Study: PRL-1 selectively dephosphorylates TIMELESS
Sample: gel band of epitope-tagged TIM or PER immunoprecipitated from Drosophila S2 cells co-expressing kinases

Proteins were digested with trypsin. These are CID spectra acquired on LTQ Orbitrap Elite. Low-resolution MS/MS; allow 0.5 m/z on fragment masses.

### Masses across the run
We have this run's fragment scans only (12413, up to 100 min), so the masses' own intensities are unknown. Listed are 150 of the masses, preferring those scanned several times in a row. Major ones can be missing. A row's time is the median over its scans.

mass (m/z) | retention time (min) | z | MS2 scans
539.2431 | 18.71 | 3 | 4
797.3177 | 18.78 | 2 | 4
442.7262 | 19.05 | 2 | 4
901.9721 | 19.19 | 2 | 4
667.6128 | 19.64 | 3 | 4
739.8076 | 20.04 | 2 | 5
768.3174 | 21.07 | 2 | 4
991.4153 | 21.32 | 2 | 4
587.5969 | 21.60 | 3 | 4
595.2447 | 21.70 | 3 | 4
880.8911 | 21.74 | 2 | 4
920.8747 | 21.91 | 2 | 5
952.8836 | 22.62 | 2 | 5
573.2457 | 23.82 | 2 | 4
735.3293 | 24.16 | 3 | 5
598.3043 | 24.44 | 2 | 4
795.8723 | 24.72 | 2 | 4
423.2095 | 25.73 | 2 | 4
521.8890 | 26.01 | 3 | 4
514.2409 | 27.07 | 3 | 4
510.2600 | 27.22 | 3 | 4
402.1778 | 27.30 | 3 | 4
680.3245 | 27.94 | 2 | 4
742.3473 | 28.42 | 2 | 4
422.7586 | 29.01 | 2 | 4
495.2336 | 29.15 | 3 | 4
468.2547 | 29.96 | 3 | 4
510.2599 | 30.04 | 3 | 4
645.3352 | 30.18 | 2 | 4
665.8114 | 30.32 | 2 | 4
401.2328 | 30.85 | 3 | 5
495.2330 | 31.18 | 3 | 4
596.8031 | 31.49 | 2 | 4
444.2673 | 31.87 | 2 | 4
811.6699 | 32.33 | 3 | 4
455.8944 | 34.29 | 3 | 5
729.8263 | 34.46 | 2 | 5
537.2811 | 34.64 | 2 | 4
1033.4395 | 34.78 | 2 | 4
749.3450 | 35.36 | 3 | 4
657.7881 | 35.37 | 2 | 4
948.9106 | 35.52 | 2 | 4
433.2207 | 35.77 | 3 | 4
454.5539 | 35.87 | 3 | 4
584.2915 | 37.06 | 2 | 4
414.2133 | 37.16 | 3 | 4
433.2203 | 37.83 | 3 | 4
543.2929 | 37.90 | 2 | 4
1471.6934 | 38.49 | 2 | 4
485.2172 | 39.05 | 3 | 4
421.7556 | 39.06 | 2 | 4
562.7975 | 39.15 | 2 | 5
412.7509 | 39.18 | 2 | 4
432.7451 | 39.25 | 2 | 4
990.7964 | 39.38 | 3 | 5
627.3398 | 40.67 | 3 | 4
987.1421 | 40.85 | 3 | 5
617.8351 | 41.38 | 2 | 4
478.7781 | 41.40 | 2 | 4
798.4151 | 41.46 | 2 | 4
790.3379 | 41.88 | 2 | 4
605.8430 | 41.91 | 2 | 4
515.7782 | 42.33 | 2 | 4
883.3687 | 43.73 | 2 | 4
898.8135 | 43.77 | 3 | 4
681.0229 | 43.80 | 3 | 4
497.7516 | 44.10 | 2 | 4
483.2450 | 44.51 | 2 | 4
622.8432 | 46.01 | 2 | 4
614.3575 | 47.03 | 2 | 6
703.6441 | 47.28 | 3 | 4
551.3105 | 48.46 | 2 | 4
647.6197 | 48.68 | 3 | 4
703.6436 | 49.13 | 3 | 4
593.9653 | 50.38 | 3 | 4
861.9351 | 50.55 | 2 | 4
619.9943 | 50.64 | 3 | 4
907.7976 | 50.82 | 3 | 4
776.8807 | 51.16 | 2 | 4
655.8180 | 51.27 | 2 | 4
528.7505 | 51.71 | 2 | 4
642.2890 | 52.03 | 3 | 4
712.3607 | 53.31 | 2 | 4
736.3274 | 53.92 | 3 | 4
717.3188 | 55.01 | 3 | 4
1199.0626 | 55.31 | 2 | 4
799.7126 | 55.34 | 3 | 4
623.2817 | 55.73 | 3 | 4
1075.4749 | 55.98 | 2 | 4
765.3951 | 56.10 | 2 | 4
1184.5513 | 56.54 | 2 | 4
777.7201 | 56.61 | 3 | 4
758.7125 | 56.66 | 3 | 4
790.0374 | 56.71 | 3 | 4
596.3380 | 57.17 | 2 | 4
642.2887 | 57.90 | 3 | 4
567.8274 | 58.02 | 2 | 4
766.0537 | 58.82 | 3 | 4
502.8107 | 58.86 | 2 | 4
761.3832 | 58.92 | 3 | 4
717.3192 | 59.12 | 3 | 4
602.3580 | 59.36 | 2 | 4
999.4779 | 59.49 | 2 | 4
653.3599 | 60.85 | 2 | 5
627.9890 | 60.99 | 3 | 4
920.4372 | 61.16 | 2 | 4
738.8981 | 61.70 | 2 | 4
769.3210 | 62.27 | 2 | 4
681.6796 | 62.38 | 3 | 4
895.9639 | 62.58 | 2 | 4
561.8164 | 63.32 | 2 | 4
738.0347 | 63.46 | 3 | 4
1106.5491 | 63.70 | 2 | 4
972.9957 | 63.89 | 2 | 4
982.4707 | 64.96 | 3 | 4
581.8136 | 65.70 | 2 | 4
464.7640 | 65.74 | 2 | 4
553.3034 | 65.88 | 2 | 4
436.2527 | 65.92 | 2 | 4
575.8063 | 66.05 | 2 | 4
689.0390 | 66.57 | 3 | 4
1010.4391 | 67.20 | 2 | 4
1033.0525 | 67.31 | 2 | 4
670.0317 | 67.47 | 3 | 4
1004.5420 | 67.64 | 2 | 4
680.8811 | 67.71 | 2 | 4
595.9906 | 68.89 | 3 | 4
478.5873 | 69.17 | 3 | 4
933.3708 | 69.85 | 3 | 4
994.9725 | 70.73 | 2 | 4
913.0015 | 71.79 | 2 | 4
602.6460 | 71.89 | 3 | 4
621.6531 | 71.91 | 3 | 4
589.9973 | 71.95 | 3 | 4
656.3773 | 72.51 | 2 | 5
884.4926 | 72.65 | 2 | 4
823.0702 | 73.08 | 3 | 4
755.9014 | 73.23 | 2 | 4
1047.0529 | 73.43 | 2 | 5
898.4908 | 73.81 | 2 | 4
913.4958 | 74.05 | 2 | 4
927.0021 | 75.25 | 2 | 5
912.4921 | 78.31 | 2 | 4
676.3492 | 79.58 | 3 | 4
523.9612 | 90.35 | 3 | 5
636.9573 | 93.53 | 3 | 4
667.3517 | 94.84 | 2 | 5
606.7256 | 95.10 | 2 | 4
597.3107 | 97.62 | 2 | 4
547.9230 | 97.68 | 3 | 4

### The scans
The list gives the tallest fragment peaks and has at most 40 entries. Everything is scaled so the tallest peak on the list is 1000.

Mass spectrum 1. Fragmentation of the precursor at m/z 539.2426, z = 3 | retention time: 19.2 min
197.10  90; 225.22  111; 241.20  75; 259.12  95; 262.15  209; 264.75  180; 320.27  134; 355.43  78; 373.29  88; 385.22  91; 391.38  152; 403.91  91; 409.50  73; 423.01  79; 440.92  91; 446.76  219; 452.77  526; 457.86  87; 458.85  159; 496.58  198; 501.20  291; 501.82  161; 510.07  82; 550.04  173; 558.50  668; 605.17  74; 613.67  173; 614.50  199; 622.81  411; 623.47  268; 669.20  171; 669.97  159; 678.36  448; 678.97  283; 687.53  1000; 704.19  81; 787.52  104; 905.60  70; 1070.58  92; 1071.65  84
Annotated peaks: y2 = 262.15; y3 = 391.38; y4^2+ = 264.75; y7^2+ = 457.86; y9^2+ = 558.50; y10^2+ = 622.81; y11^2+ = 687.53; y11^3+ = 458.85; y12^3+ = 496.58; b2-H2O = 225.22; b4 or y8^2+ = 501.20; b10^2+ or y10-H2O^2+ = 613.67
What it could be:
1) EIEENSKEEHESR (prob. 99%)
Source protein: Ciz1 zinc finger protein, isoform A (Ciz1, Q9VT61)

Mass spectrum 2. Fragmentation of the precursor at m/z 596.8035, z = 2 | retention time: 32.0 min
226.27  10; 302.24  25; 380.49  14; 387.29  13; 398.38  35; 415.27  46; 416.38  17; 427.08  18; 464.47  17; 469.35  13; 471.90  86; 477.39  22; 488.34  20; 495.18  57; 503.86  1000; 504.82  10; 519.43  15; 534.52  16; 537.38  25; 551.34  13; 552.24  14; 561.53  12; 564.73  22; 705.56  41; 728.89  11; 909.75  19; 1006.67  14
Annotated peaks: y4 = 398.38; y7 = 705.56; y10^2+ = 503.86; b5 = 488.34; y5-H2O = 477.39
What it could be:
1) GEPGM[+15.9949]LPPPGPK (prob. 99%)
Source protein: Collagen alpha-1(IV) chain (Col4a1, P08120)

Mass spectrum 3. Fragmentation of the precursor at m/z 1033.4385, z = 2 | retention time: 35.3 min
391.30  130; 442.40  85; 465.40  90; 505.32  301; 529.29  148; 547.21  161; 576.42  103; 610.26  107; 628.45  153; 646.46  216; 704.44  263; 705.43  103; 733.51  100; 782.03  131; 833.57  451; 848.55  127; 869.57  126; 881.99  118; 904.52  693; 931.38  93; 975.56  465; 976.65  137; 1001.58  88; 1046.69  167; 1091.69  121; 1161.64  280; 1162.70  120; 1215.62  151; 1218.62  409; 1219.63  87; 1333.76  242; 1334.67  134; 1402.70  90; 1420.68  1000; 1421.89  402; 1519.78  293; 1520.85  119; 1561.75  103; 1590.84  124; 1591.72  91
Annotated peaks: y3 = 391.30; y4 = 505.32; y5 = 576.42; y6 = 704.44; y7 = 833.57; y8 = 904.52; y9 = 975.56; y10 = 1046.69; y11 = 1161.64; y12 = 1218.62; y13 = 1333.76; y14 = 1420.68; y15 = 1519.78; y16 = 1590.84; y18^2+ = 881.99; b6 = 547.21; b7 = 646.46; b8 = 733.51; b9 = 848.55; b12 = 1091.69; b17 = 1561.75; y14-H2O = 1402.70; b6-H2O = 529.29; b7-H2O = 628.45; b14-H2O = 1215.62; y9 isotope = 976.65; y12 isotope = 1219.63; y13 isotope = 1334.67; y15 isotope = 1520.85; y16 isotope = 1591.72
What it could be:
1) SSETAAVSN[+0.9840]GDAAAEQANDEK (prob. 99%)
Source protein: Uncharacterized protein, isoform C (Dmel\CG30122, E1JGL8)

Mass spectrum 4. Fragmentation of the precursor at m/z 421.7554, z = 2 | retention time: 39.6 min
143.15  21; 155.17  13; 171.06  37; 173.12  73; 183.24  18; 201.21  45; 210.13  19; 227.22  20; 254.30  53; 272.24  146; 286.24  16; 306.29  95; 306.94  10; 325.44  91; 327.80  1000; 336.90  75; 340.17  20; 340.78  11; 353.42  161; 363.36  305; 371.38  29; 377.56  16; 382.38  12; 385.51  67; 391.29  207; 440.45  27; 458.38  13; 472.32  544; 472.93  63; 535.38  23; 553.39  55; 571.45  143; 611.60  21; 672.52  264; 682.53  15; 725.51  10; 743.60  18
Annotated peaks: y3 = 385.51; y4 = 472.32; y6 = 672.52; y6^2+ = 336.90; b2 = 171.06; b4 = 371.38; b5 = 458.38; y6-H2O^2+ = 327.80; y7-H2O^2+ = 363.36; b4-H2O = 353.42; b5-H2O = 440.45; a2 = 143.15; y2 or b3 = 272.24; y5 or b6 = 571.45
What it could be:
1) VATVSLPR (prob. 99%)
Source protein: Trypsin (P00761, Sus scrofa), a common contaminant

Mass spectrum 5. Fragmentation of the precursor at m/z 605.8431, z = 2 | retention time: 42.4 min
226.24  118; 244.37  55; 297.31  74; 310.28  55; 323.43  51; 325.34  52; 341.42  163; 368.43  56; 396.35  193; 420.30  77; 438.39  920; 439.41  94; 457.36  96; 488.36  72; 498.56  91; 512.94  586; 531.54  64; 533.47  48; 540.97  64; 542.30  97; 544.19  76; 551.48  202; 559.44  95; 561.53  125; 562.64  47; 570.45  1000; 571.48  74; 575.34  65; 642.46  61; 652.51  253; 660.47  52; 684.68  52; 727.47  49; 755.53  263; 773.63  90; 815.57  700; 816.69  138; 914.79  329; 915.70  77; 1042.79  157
Annotated peaks: y2 = 244.37; y3 = 341.42; y4 = 438.39; y5 = 551.48; y6 = 652.51; y7 = 815.57; y8 = 914.79; y9 = 1042.79; y10^2+ = 570.45; b3 = 297.31; b4 = 396.35; b5 = 559.44; b6 = 660.47; b7 = 773.63; y2-H2O = 226.24; y3-H2O = 323.43; y5-H2O = 533.47; y9-H2O^2+ = 512.94; y10-H2O^2+ = 561.53; b6-H2O = 642.46; b7-H2O = 755.53; a4 = 368.43; y4 isotope = 439.41; y7 isotope = 816.69; y8 isotope = 915.70
What it could be:
1) APQVYTIPPPK (prob. 99%)

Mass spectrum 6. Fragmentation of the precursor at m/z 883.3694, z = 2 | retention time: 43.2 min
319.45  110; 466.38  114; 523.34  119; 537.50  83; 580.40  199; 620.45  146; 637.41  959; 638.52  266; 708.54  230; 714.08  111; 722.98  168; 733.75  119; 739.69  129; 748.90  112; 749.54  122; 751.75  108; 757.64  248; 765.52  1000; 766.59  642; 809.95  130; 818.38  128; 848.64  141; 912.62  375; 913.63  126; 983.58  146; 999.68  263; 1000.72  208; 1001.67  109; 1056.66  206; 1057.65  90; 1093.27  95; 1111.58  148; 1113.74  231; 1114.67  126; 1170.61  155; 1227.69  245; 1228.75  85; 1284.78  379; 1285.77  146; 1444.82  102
Annotated peaks: y3 = 319.45; y4 = 466.38; y5 = 523.34; y6 = 580.40; y7 = 637.41; y8 = 708.54; y9 = 765.52; y10 = 912.62; y11 = 999.68; y12 = 1056.66; y13 = 1113.74; y14 = 1170.61; y15 = 1227.69; y16 = 1284.78; y17 = 1444.82; y17^2+ = 722.98; y19^2+ = 809.95; y7-NH3 = 620.45; y17-H2O^2+ = 714.08; y18-H2O^2+ = 757.64; b9-H2O = 749.54; b11-H2O = 983.58; b13-H2O = 1111.58; y7 isotope = 638.52; y9 isotope = 766.59; y10 isotope = 913.63; y11 isotope = 1000.72; y12 isotope = 1057.65; y13 isotope = 1114.67; y15 isotope = 1228.75; y16 isotope = 1285.77
What it could be:
1) FSSC[+57.0215]GGGGGSFGAGGGFGSR (prob. 99%)
Source protein: Keratin, type II cytoskeletal 1 (KRT1, P04264, Homo sapiens) (or a close relative), a common contaminant

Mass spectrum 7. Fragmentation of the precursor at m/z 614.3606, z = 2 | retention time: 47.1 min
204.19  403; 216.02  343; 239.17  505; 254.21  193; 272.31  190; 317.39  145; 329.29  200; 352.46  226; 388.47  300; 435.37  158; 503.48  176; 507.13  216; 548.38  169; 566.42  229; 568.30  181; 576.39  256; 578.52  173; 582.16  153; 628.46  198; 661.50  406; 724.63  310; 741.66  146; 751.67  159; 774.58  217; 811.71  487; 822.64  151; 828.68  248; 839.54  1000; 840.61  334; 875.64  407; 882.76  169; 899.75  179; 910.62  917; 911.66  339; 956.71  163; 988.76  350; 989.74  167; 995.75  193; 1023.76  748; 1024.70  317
Annotated peaks: y2 = 272.31; y5 = 628.46; y6 = 741.66; y7 = 828.68; y8 = 899.75; y9^2+ = 507.13; b2 = 216.02; b3 = 329.29; b9 = 956.71; y2-H2O = 254.21; y9-NH3 = 995.75
What it could be:
1) TNLASISLRPR (prob. 99%)
Source protein: ubiquitinyl hydrolase 1 (Usp10, Q9W0L7)

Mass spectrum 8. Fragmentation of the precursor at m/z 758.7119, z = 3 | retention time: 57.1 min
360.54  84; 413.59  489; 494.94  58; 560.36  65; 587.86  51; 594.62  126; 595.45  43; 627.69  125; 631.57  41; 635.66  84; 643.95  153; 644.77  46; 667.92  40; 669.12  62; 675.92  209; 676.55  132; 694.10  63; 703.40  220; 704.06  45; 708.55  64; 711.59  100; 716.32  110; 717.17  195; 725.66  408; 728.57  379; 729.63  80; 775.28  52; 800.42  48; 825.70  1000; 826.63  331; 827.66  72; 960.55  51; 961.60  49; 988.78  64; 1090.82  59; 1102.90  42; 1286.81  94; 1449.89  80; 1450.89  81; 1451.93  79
Annotated peaks: y4 = 360.54; y6 = 560.36; y7 = 631.57; y8 = 728.57; y9 = 825.70; y9^2+ = 413.59; y10 = 988.78; y10^2+ = 494.94; y11 = 1102.90; b11 = 1286.81; b11^2+ = 643.95; b12 = 1449.89; b12^2+ = 725.66; y8-NH3 = 711.59; y8 isotope = 729.63; y9 isotope = 826.63; b12 isotope = 1450.89
What it could be:
1) VPHVQGYYDLNYPPASLGAGR (prob. 90%)
Source protein: Protein lingerer (lig, Q86S05)

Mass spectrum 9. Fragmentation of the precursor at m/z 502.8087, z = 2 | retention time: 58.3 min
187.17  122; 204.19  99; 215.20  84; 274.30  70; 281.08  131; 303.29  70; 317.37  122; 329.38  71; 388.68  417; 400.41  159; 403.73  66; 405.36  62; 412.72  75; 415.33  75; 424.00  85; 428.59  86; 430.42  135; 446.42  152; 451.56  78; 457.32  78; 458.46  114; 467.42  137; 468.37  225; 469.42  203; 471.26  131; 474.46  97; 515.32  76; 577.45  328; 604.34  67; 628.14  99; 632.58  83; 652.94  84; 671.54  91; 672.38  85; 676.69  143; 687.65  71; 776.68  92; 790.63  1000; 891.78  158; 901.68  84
Annotated peaks: y2 = 204.19; y3 = 317.37; y4 = 430.42; y5 = 577.45; y6 = 676.69; y7 = 790.63; y8 = 891.78; y8^2+ = 446.42; b2 = 215.20; b3 = 329.38; b4 = 428.59; b6-NH3 = 671.54; a4 = 400.41; a2 or y2-NH3 = 187.17
What it could be:
1) LTNVFIIGK (prob. 99%)
Source protein: Small ribosomal subunit protein eS4 (RpS4, P41042)

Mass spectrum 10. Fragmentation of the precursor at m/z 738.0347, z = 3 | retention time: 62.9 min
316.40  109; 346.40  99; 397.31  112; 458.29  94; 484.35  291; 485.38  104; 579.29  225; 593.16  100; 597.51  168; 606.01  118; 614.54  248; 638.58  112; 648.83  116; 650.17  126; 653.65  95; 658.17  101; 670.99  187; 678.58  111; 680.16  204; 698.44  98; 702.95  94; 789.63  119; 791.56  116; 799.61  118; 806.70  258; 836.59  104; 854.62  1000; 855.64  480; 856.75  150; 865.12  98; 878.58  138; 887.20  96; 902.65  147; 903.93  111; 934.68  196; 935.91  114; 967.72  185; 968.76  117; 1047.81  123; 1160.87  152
Annotated peaks: y3 = 397.31; y4 = 484.35; y5 = 597.51; y7 = 854.62; y8 = 967.72; y16^2+ = 934.68; b4 = 458.29; b7 = 789.63; b8 = 902.65; b12^2+ = 680.16; b15^2+ = 865.12; y7-H2O = 836.59; b11-H2O^2+ = 614.54; b12-H2O^2+ = 670.99; b14-H2O^2+ = 799.61; y4 isotope = 485.38; y7 isotope = 855.64; y8 isotope = 968.76
What it could be:
1) SKELTTEIDNNIEQISSYK (prob. 99%)
Source protein: Keratin, type I cytoskeletal 10 (KRT10, P13645, Homo sapiens) (or a close relative), a common contaminant

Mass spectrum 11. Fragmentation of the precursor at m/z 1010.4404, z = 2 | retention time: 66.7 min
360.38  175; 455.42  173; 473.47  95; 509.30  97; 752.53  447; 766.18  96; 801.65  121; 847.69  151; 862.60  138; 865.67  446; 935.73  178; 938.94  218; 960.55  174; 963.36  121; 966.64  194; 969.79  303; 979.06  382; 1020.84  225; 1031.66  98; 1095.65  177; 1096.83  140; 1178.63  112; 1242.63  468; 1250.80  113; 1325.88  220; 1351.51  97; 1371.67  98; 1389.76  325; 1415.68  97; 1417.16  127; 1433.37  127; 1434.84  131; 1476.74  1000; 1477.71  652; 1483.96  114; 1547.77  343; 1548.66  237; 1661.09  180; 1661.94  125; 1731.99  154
Annotated peaks: y6 = 752.53; y7 = 865.67; y8 = 966.64; y9 = 1095.65; y10 = 1242.63; y11 = 1389.76; y12 = 1476.74; y13 = 1547.77; y14 = 1661.09; y15 = 1731.99; b3 = 360.38; b4 = 473.47; b12 = 1415.68; y7-H2O = 847.69; y11-H2O = 1371.67; b4-H2O = 455.42; b11-H2O = 1250.80; y9 isotope = 1096.83; y12 isotope = 1477.71; y13 isotope = 1548.66; y14 isotope = 1661.94
What it could be:
1) C[+57.0215]QALASFM[+15.9949]ETLM[+15.9949]DEVSR (prob. 99%)
Source protein: Period circadian protein (per, P07663)

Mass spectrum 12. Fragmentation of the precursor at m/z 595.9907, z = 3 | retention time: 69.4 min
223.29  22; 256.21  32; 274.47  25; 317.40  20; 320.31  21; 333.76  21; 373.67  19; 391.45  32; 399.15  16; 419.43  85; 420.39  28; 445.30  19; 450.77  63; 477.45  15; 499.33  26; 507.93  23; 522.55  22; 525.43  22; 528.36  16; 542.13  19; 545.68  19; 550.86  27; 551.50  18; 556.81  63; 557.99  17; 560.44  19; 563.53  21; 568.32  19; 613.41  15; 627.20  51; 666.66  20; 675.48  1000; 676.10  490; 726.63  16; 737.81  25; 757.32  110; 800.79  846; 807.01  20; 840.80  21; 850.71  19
Annotated peaks: y3 = 317.40; y7 = 737.81; y12^2+ = 627.20; y13^2+ = 675.48; y14^2+ = 757.32; y15^2+ = 800.79; b3 = 274.47; b10^2+ = 525.43; b4-H2O = 419.43; b4-H2O isotope = 420.39
What it could be:
1) SVSYPAPAYLAHLVAAR (prob. 99%)
Source protein: Protein argonaute-2 (AGO2, Q9VUQ5)

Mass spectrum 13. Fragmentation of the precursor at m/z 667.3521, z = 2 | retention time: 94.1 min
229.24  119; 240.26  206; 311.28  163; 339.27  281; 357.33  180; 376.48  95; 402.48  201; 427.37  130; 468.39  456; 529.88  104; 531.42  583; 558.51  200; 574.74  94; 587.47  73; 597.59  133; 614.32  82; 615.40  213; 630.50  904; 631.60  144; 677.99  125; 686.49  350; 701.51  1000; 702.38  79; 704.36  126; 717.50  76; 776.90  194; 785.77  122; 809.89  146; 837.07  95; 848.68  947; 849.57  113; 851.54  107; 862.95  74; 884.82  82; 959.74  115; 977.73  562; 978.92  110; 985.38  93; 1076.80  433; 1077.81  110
Annotated peaks: y4 = 402.48; y5 = 531.42; y6 = 630.50; y7 = 701.51; y8 = 848.68; y9 = 977.73; y10 = 1076.80; b3 = 357.33; b6 = 704.36; y9-H2O = 959.74; b2-H2O = 240.26; b3-H2O = 339.27; b4-H2O = 468.39; b5-H2O = 615.40; b6-H2O = 686.49; y6 isotope = 631.60; y7 isotope = 702.38; y8 isotope = 849.57; y9 isotope = 978.92; y10 isotope = 1077.81
What it could be:
1) EQVEFAVEAIAK (prob. 99%)
Source protein: Myosin heavy chain, non-muscle (zip, Q99323)

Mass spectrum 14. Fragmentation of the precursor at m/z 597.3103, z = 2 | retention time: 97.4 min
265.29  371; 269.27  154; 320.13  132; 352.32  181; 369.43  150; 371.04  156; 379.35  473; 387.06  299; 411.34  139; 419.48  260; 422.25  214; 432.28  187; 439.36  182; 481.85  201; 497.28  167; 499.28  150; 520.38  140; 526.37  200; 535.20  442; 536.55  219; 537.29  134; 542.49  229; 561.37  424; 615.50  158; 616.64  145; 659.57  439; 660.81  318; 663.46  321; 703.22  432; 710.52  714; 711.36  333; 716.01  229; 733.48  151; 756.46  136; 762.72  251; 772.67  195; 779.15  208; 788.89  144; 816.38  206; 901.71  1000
Annotated peaks: y4 = 432.28; y6 = 659.57; y7 = 772.67; y7^2+ = 387.06; y8 = 901.71; b3 = 422.25; b4 = 535.20; b5 = 663.46; a2 = 265.29
What it could be:
1) YEELQVTVGR (prob. 98%)
Source protein: Keratin, type II cytoskeletal 2 epidermal (KRT2, P35908, Homo sapiens) (or a close relative), a common contaminant

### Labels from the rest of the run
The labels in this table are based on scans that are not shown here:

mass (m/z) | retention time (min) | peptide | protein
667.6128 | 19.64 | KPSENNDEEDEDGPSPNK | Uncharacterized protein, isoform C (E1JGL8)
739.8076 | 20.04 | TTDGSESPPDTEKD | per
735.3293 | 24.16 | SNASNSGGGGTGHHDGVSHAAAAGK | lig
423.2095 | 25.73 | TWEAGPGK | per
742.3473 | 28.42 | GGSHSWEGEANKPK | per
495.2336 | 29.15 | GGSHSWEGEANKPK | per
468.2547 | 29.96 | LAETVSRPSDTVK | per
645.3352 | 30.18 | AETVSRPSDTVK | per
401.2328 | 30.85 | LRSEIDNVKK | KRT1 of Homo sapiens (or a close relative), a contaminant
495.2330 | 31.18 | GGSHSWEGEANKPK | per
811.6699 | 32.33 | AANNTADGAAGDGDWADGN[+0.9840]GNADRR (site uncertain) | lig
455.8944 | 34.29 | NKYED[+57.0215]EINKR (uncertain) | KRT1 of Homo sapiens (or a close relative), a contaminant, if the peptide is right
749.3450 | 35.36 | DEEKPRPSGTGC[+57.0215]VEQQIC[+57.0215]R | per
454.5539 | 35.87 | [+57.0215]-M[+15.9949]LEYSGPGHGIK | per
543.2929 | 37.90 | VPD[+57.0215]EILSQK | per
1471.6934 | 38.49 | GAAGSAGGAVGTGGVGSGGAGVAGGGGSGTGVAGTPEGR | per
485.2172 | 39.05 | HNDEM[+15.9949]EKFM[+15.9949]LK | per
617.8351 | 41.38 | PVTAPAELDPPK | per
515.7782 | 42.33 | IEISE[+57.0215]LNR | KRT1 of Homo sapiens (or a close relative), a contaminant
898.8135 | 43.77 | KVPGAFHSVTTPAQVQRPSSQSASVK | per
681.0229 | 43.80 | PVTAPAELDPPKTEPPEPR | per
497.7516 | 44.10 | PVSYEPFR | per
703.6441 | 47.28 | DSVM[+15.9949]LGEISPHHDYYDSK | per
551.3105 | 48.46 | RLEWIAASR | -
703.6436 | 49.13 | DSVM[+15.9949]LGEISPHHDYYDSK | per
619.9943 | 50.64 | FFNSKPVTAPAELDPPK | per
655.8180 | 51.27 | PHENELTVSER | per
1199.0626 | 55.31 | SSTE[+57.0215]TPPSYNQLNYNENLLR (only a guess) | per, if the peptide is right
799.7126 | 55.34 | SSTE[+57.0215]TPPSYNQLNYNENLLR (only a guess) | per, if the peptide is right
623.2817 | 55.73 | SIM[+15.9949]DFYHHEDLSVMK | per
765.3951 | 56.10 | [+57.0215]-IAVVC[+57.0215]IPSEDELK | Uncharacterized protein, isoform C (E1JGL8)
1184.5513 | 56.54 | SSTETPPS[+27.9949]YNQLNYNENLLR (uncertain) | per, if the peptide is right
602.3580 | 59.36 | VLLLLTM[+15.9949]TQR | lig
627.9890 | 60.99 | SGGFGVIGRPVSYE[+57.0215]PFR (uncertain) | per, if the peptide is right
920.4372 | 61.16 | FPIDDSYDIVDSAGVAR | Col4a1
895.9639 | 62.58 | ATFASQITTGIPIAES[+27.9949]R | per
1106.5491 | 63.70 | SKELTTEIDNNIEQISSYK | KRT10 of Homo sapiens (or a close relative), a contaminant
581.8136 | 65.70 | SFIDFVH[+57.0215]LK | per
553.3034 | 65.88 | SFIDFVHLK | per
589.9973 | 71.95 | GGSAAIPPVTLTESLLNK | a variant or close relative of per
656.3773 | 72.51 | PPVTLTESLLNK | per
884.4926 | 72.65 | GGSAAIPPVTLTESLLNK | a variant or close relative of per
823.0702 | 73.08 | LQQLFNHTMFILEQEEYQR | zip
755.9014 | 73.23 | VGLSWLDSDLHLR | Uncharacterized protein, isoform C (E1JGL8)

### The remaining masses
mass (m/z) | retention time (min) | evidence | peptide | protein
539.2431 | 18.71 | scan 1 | EIEENSKEEHESR | Ciz1
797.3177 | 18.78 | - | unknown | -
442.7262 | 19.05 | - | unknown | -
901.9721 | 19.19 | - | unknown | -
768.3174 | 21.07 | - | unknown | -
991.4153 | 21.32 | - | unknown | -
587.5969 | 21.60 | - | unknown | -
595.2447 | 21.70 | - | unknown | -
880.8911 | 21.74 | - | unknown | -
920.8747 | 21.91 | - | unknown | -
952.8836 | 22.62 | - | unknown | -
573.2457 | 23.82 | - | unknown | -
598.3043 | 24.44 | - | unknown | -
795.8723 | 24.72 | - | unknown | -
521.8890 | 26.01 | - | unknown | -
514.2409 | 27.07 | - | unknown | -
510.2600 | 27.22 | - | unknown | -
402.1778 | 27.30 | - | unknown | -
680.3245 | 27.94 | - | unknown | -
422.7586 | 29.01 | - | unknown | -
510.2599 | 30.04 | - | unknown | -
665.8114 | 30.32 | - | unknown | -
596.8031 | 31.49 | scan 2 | GEPGM[+15.9949]LPPPGPK | Col4a1
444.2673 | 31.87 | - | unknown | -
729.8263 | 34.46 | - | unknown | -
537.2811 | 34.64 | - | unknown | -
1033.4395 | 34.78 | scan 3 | SSETAAVSN[+0.9840]GDAAAEQANDEK | Uncharacterized protein, isoform C (E1JGL8)
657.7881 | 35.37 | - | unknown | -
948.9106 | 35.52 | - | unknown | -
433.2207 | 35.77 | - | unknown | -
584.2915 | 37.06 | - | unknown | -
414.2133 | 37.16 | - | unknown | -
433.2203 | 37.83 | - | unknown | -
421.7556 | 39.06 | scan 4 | VATVSLPR | Trypsin (P00761) of Sus scrofa, a contaminant
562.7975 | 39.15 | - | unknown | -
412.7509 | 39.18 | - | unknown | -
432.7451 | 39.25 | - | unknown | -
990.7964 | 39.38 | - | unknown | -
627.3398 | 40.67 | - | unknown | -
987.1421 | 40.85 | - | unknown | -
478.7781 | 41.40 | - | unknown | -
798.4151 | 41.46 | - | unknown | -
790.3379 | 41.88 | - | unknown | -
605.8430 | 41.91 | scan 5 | APQVYTIPPPK | -
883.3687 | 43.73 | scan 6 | FSSC[+57.0215]GGGGGSFGAGGGFGSR | KRT1 of Homo sapiens (or a close relative), a contaminant
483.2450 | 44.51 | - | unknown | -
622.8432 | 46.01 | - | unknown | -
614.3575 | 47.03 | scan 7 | TNLASISLRPR | Usp10
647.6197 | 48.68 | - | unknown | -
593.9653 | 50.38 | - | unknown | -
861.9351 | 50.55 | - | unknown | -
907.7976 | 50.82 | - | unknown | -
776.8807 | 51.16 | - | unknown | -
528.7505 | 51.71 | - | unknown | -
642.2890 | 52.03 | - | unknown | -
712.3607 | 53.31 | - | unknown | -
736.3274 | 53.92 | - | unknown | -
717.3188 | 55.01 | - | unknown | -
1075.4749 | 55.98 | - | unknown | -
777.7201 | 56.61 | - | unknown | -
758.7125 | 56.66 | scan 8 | VPHVQGYYDLNYPPASLGAGR | lig
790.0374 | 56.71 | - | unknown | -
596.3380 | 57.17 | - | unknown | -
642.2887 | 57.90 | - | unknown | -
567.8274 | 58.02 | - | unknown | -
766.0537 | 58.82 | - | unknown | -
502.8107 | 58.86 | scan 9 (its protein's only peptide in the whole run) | LTNVFIIGK | RpS4 (rests on one peptide)
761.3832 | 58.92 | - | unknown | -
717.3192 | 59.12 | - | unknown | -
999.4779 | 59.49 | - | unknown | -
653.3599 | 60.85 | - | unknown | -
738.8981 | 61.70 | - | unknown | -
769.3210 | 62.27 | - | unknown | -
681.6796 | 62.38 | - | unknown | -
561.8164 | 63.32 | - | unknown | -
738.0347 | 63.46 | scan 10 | SKELTTEIDNNIEQISSYK | KRT10 of Homo sapiens (or a close relative), a contaminant
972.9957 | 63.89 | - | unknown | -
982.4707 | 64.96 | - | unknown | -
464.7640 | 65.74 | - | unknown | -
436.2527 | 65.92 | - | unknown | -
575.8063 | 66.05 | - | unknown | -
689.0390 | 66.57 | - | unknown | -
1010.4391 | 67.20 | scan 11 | C[+57.0215]QALASFM[+15.9949]ETLM[+15.9949]DEVSR | per
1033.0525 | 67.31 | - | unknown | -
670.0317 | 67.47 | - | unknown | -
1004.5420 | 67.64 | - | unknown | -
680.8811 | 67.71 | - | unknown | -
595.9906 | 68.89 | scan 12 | SVSYPAPAYLAHLVAAR | AGO2
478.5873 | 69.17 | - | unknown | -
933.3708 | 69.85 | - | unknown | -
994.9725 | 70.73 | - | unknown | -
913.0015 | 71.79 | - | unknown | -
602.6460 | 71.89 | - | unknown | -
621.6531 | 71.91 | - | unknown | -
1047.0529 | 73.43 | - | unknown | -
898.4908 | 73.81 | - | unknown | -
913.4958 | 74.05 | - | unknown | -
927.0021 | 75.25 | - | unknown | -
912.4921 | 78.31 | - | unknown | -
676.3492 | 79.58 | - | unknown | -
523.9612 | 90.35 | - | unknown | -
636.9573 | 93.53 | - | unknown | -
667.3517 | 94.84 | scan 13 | EQVEFAVEAIAK | zip
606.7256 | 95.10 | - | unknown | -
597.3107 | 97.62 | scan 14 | YEELQVTVGR | KRT2 of Homo sapiens (or a close relative), a contaminant
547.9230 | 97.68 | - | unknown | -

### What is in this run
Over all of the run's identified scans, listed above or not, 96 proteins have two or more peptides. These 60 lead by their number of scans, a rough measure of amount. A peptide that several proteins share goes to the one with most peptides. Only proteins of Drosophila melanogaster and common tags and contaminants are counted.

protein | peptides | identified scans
Period circadian protein (per, P07663) | 125 | 956
Myosin heavy chain, non-muscle (zip, Q99323) | 13 | 343
Keratin, type II cytoskeletal 1 (KRT1, P04264, Homo sapiens), a common contaminant | 41 | 239
Collagen alpha-1(IV) chain (Col4a1, P08120) | 62 | 157
Uncharacterized protein, isoform C (Dmel\CG30122, E1JGL8) | 39 | 155
Viking, isoform A (vkg, Q9VMV5) | 58 | 137
LP18708p (nocte, Q9W2U7) | 42 | 106
Protein lingerer (lig, Q86S05) | 22 | 102
Protein argonaute-2 (AGO2, Q9VUQ5) | 39 | 87
Keratin, type I cytoskeletal 10 (KRT10, P13645, Homo sapiens), a common contaminant | 28 | 80
YLP motif-containing protein 1 (ZAP3, M9NGY4) | 34 | 71
Keratin, type I cytoskeletal 9 (KRT9, P35527, Homo sapiens), a common contaminant | 25 | 71
Protein Gawky (gw, Q8SY33) | 28 | 67
Eukaryotic translation initiation factor 4G1, isoform B (eIF4G1, A8DZ29) | 37 | 66
Keratin, type II cytoskeletal 2 epidermal (KRT2, P35908, Homo sapiens), a common contaminant | 24 | 61
SD02860p (teq, Q960G6) | 31 | 58
Trypsin (P00761, Sus scrofa), a common contaminant | 20 | 47
Discs large 5, isoform A (Dlg5, Q9VKG8) | 23 | 45
Secretory 16, isoform J (Sec16, X2JEY9) | 23 | 45
histone acetyltransferase (nej, M9MS40) | 25 | 44
Methylcytosine dioxygenase TET (Tet, M9NEY8) | 21 | 41
Pre-mRNA-processing-splicing factor 8 (Prp8, A1Z8U0) | 25 | 40
Kismet, isoform C (kis, B7Z002) | 21 | 39
Uncharacterized protein CG7065 (CG7065, Q7YZA2) | 19 | 37
Protein lava lamp (lva, Q8MSS1) | 18 | 32
Keratin, type I cytoskeletal 14 (KRT14, P02533, Homo sapiens), a common contaminant | 13 | 30
U5 small nuclear ribonucleoprotein 200 kDa helicase (Brr2, Q9VUV9) | 17 | 29
Keratin, type II cytoskeletal 5 (KRT5, P13647, Homo sapiens), a common contaminant | 14 | 29
Keratin, type II cytoskeletal 6A (KRT6A, P02538, Homo sapiens), a common contaminant | 13 | 29
Something that sticks like glue, isoform A (snama, Q9XZ21) | 14 | 24
BerH2-scFv-hpRNase (B0AZK4) | 5 | 22
Trithorax group protein osa (osa, Q8IN94) | 13 | 21
LD23647p (Dmel\CG5787, Q9VK59) | 13 | 21
La-related protein 1 (larp, Q9VAW5) | 12 | 20
Keratin, type I cytoskeletal 16 (KRT16, P08779, Homo sapiens), a common contaminant | 10 | 19
ubiquitinyl hydrolase 1 (Usp10, Q9W0L7) | 10 | 19
La-related protein Larp4B (Larp4B, Q9I7T7) | 10 | 18
Beta-galactosidase (lacZ, P00722, Escherichia coli) | 10 | 18
Brahma associated protein 155 kDa (mor, Q9VF03) | 9 | 18
Heterogeneous nuclear ribonucleoprotein 27C (Hrb27C, P48809) | 8 | 16
Clathrin heavy chain (Chc, P29742) | 9 | 15
Splicing factor 3B subunit 1 (Sf3b1, Q9VPR5) | 8 | 15
ATP-dependent helicase brm (brm, P25439) | 8 | 14
Polychaetoid, isoform O (pyd, A0A0B4K6Y7) | 8 | 13
Eukaryotic translation initiation factor 4G2, isoform A (eIF4G2, Q9VCH1) | 8 | 12
Uncharacterized protein, isoform F (Dmel\CG7518, A0A0B4K6G6) | 8 | 12
Ataxin-2 homolog (Atx2, Q8SWR8) | 7 | 11
Hornerin (HRNR, Q86YZ3, Homo sapiens), a common contaminant | 6 | 11
Cyclin-dependent kinase 12 (Cdk12, Q9VP22) | 5 | 10
Small ribosomal subunit protein eS8 (RpS8, Q8MLY8) | 5 | 9
Ciz1 zinc finger protein, isoform A (Ciz1, Q9VT61) | 5 | 9
Ubiquitin-ribosomal protein eL40 fusion protein (RpL40, P18101) (or a close relative) | 4 | 9
Mediator of RNA polymerase II transcription subunit 23 (MED23, Q9W1X7) | 5 | 8
Zinc finger protein on ecdysone puffs (Pep, P41073) | 5 | 8
Carbonic anhydrase 2 (CA2, P00921, Bos taurus), a common contaminant | 4 | 8
Uncharacterized protein, isoform B (EP(2)2054, A1Z9K0) | 4 | 8
Serine/arginine repetitive matrix protein 1 (Srrm1, Q9VU43) | 3 | 8
Dosage compensation regulator mle (mle, P24785) | 5 | 7
Endoribonuclease Dcr-2 (Dcr-2, A1ZAW0) | 4 | 7
Large ribosomal subunit protein eL22 (RpL22, P50887) | 4 | 7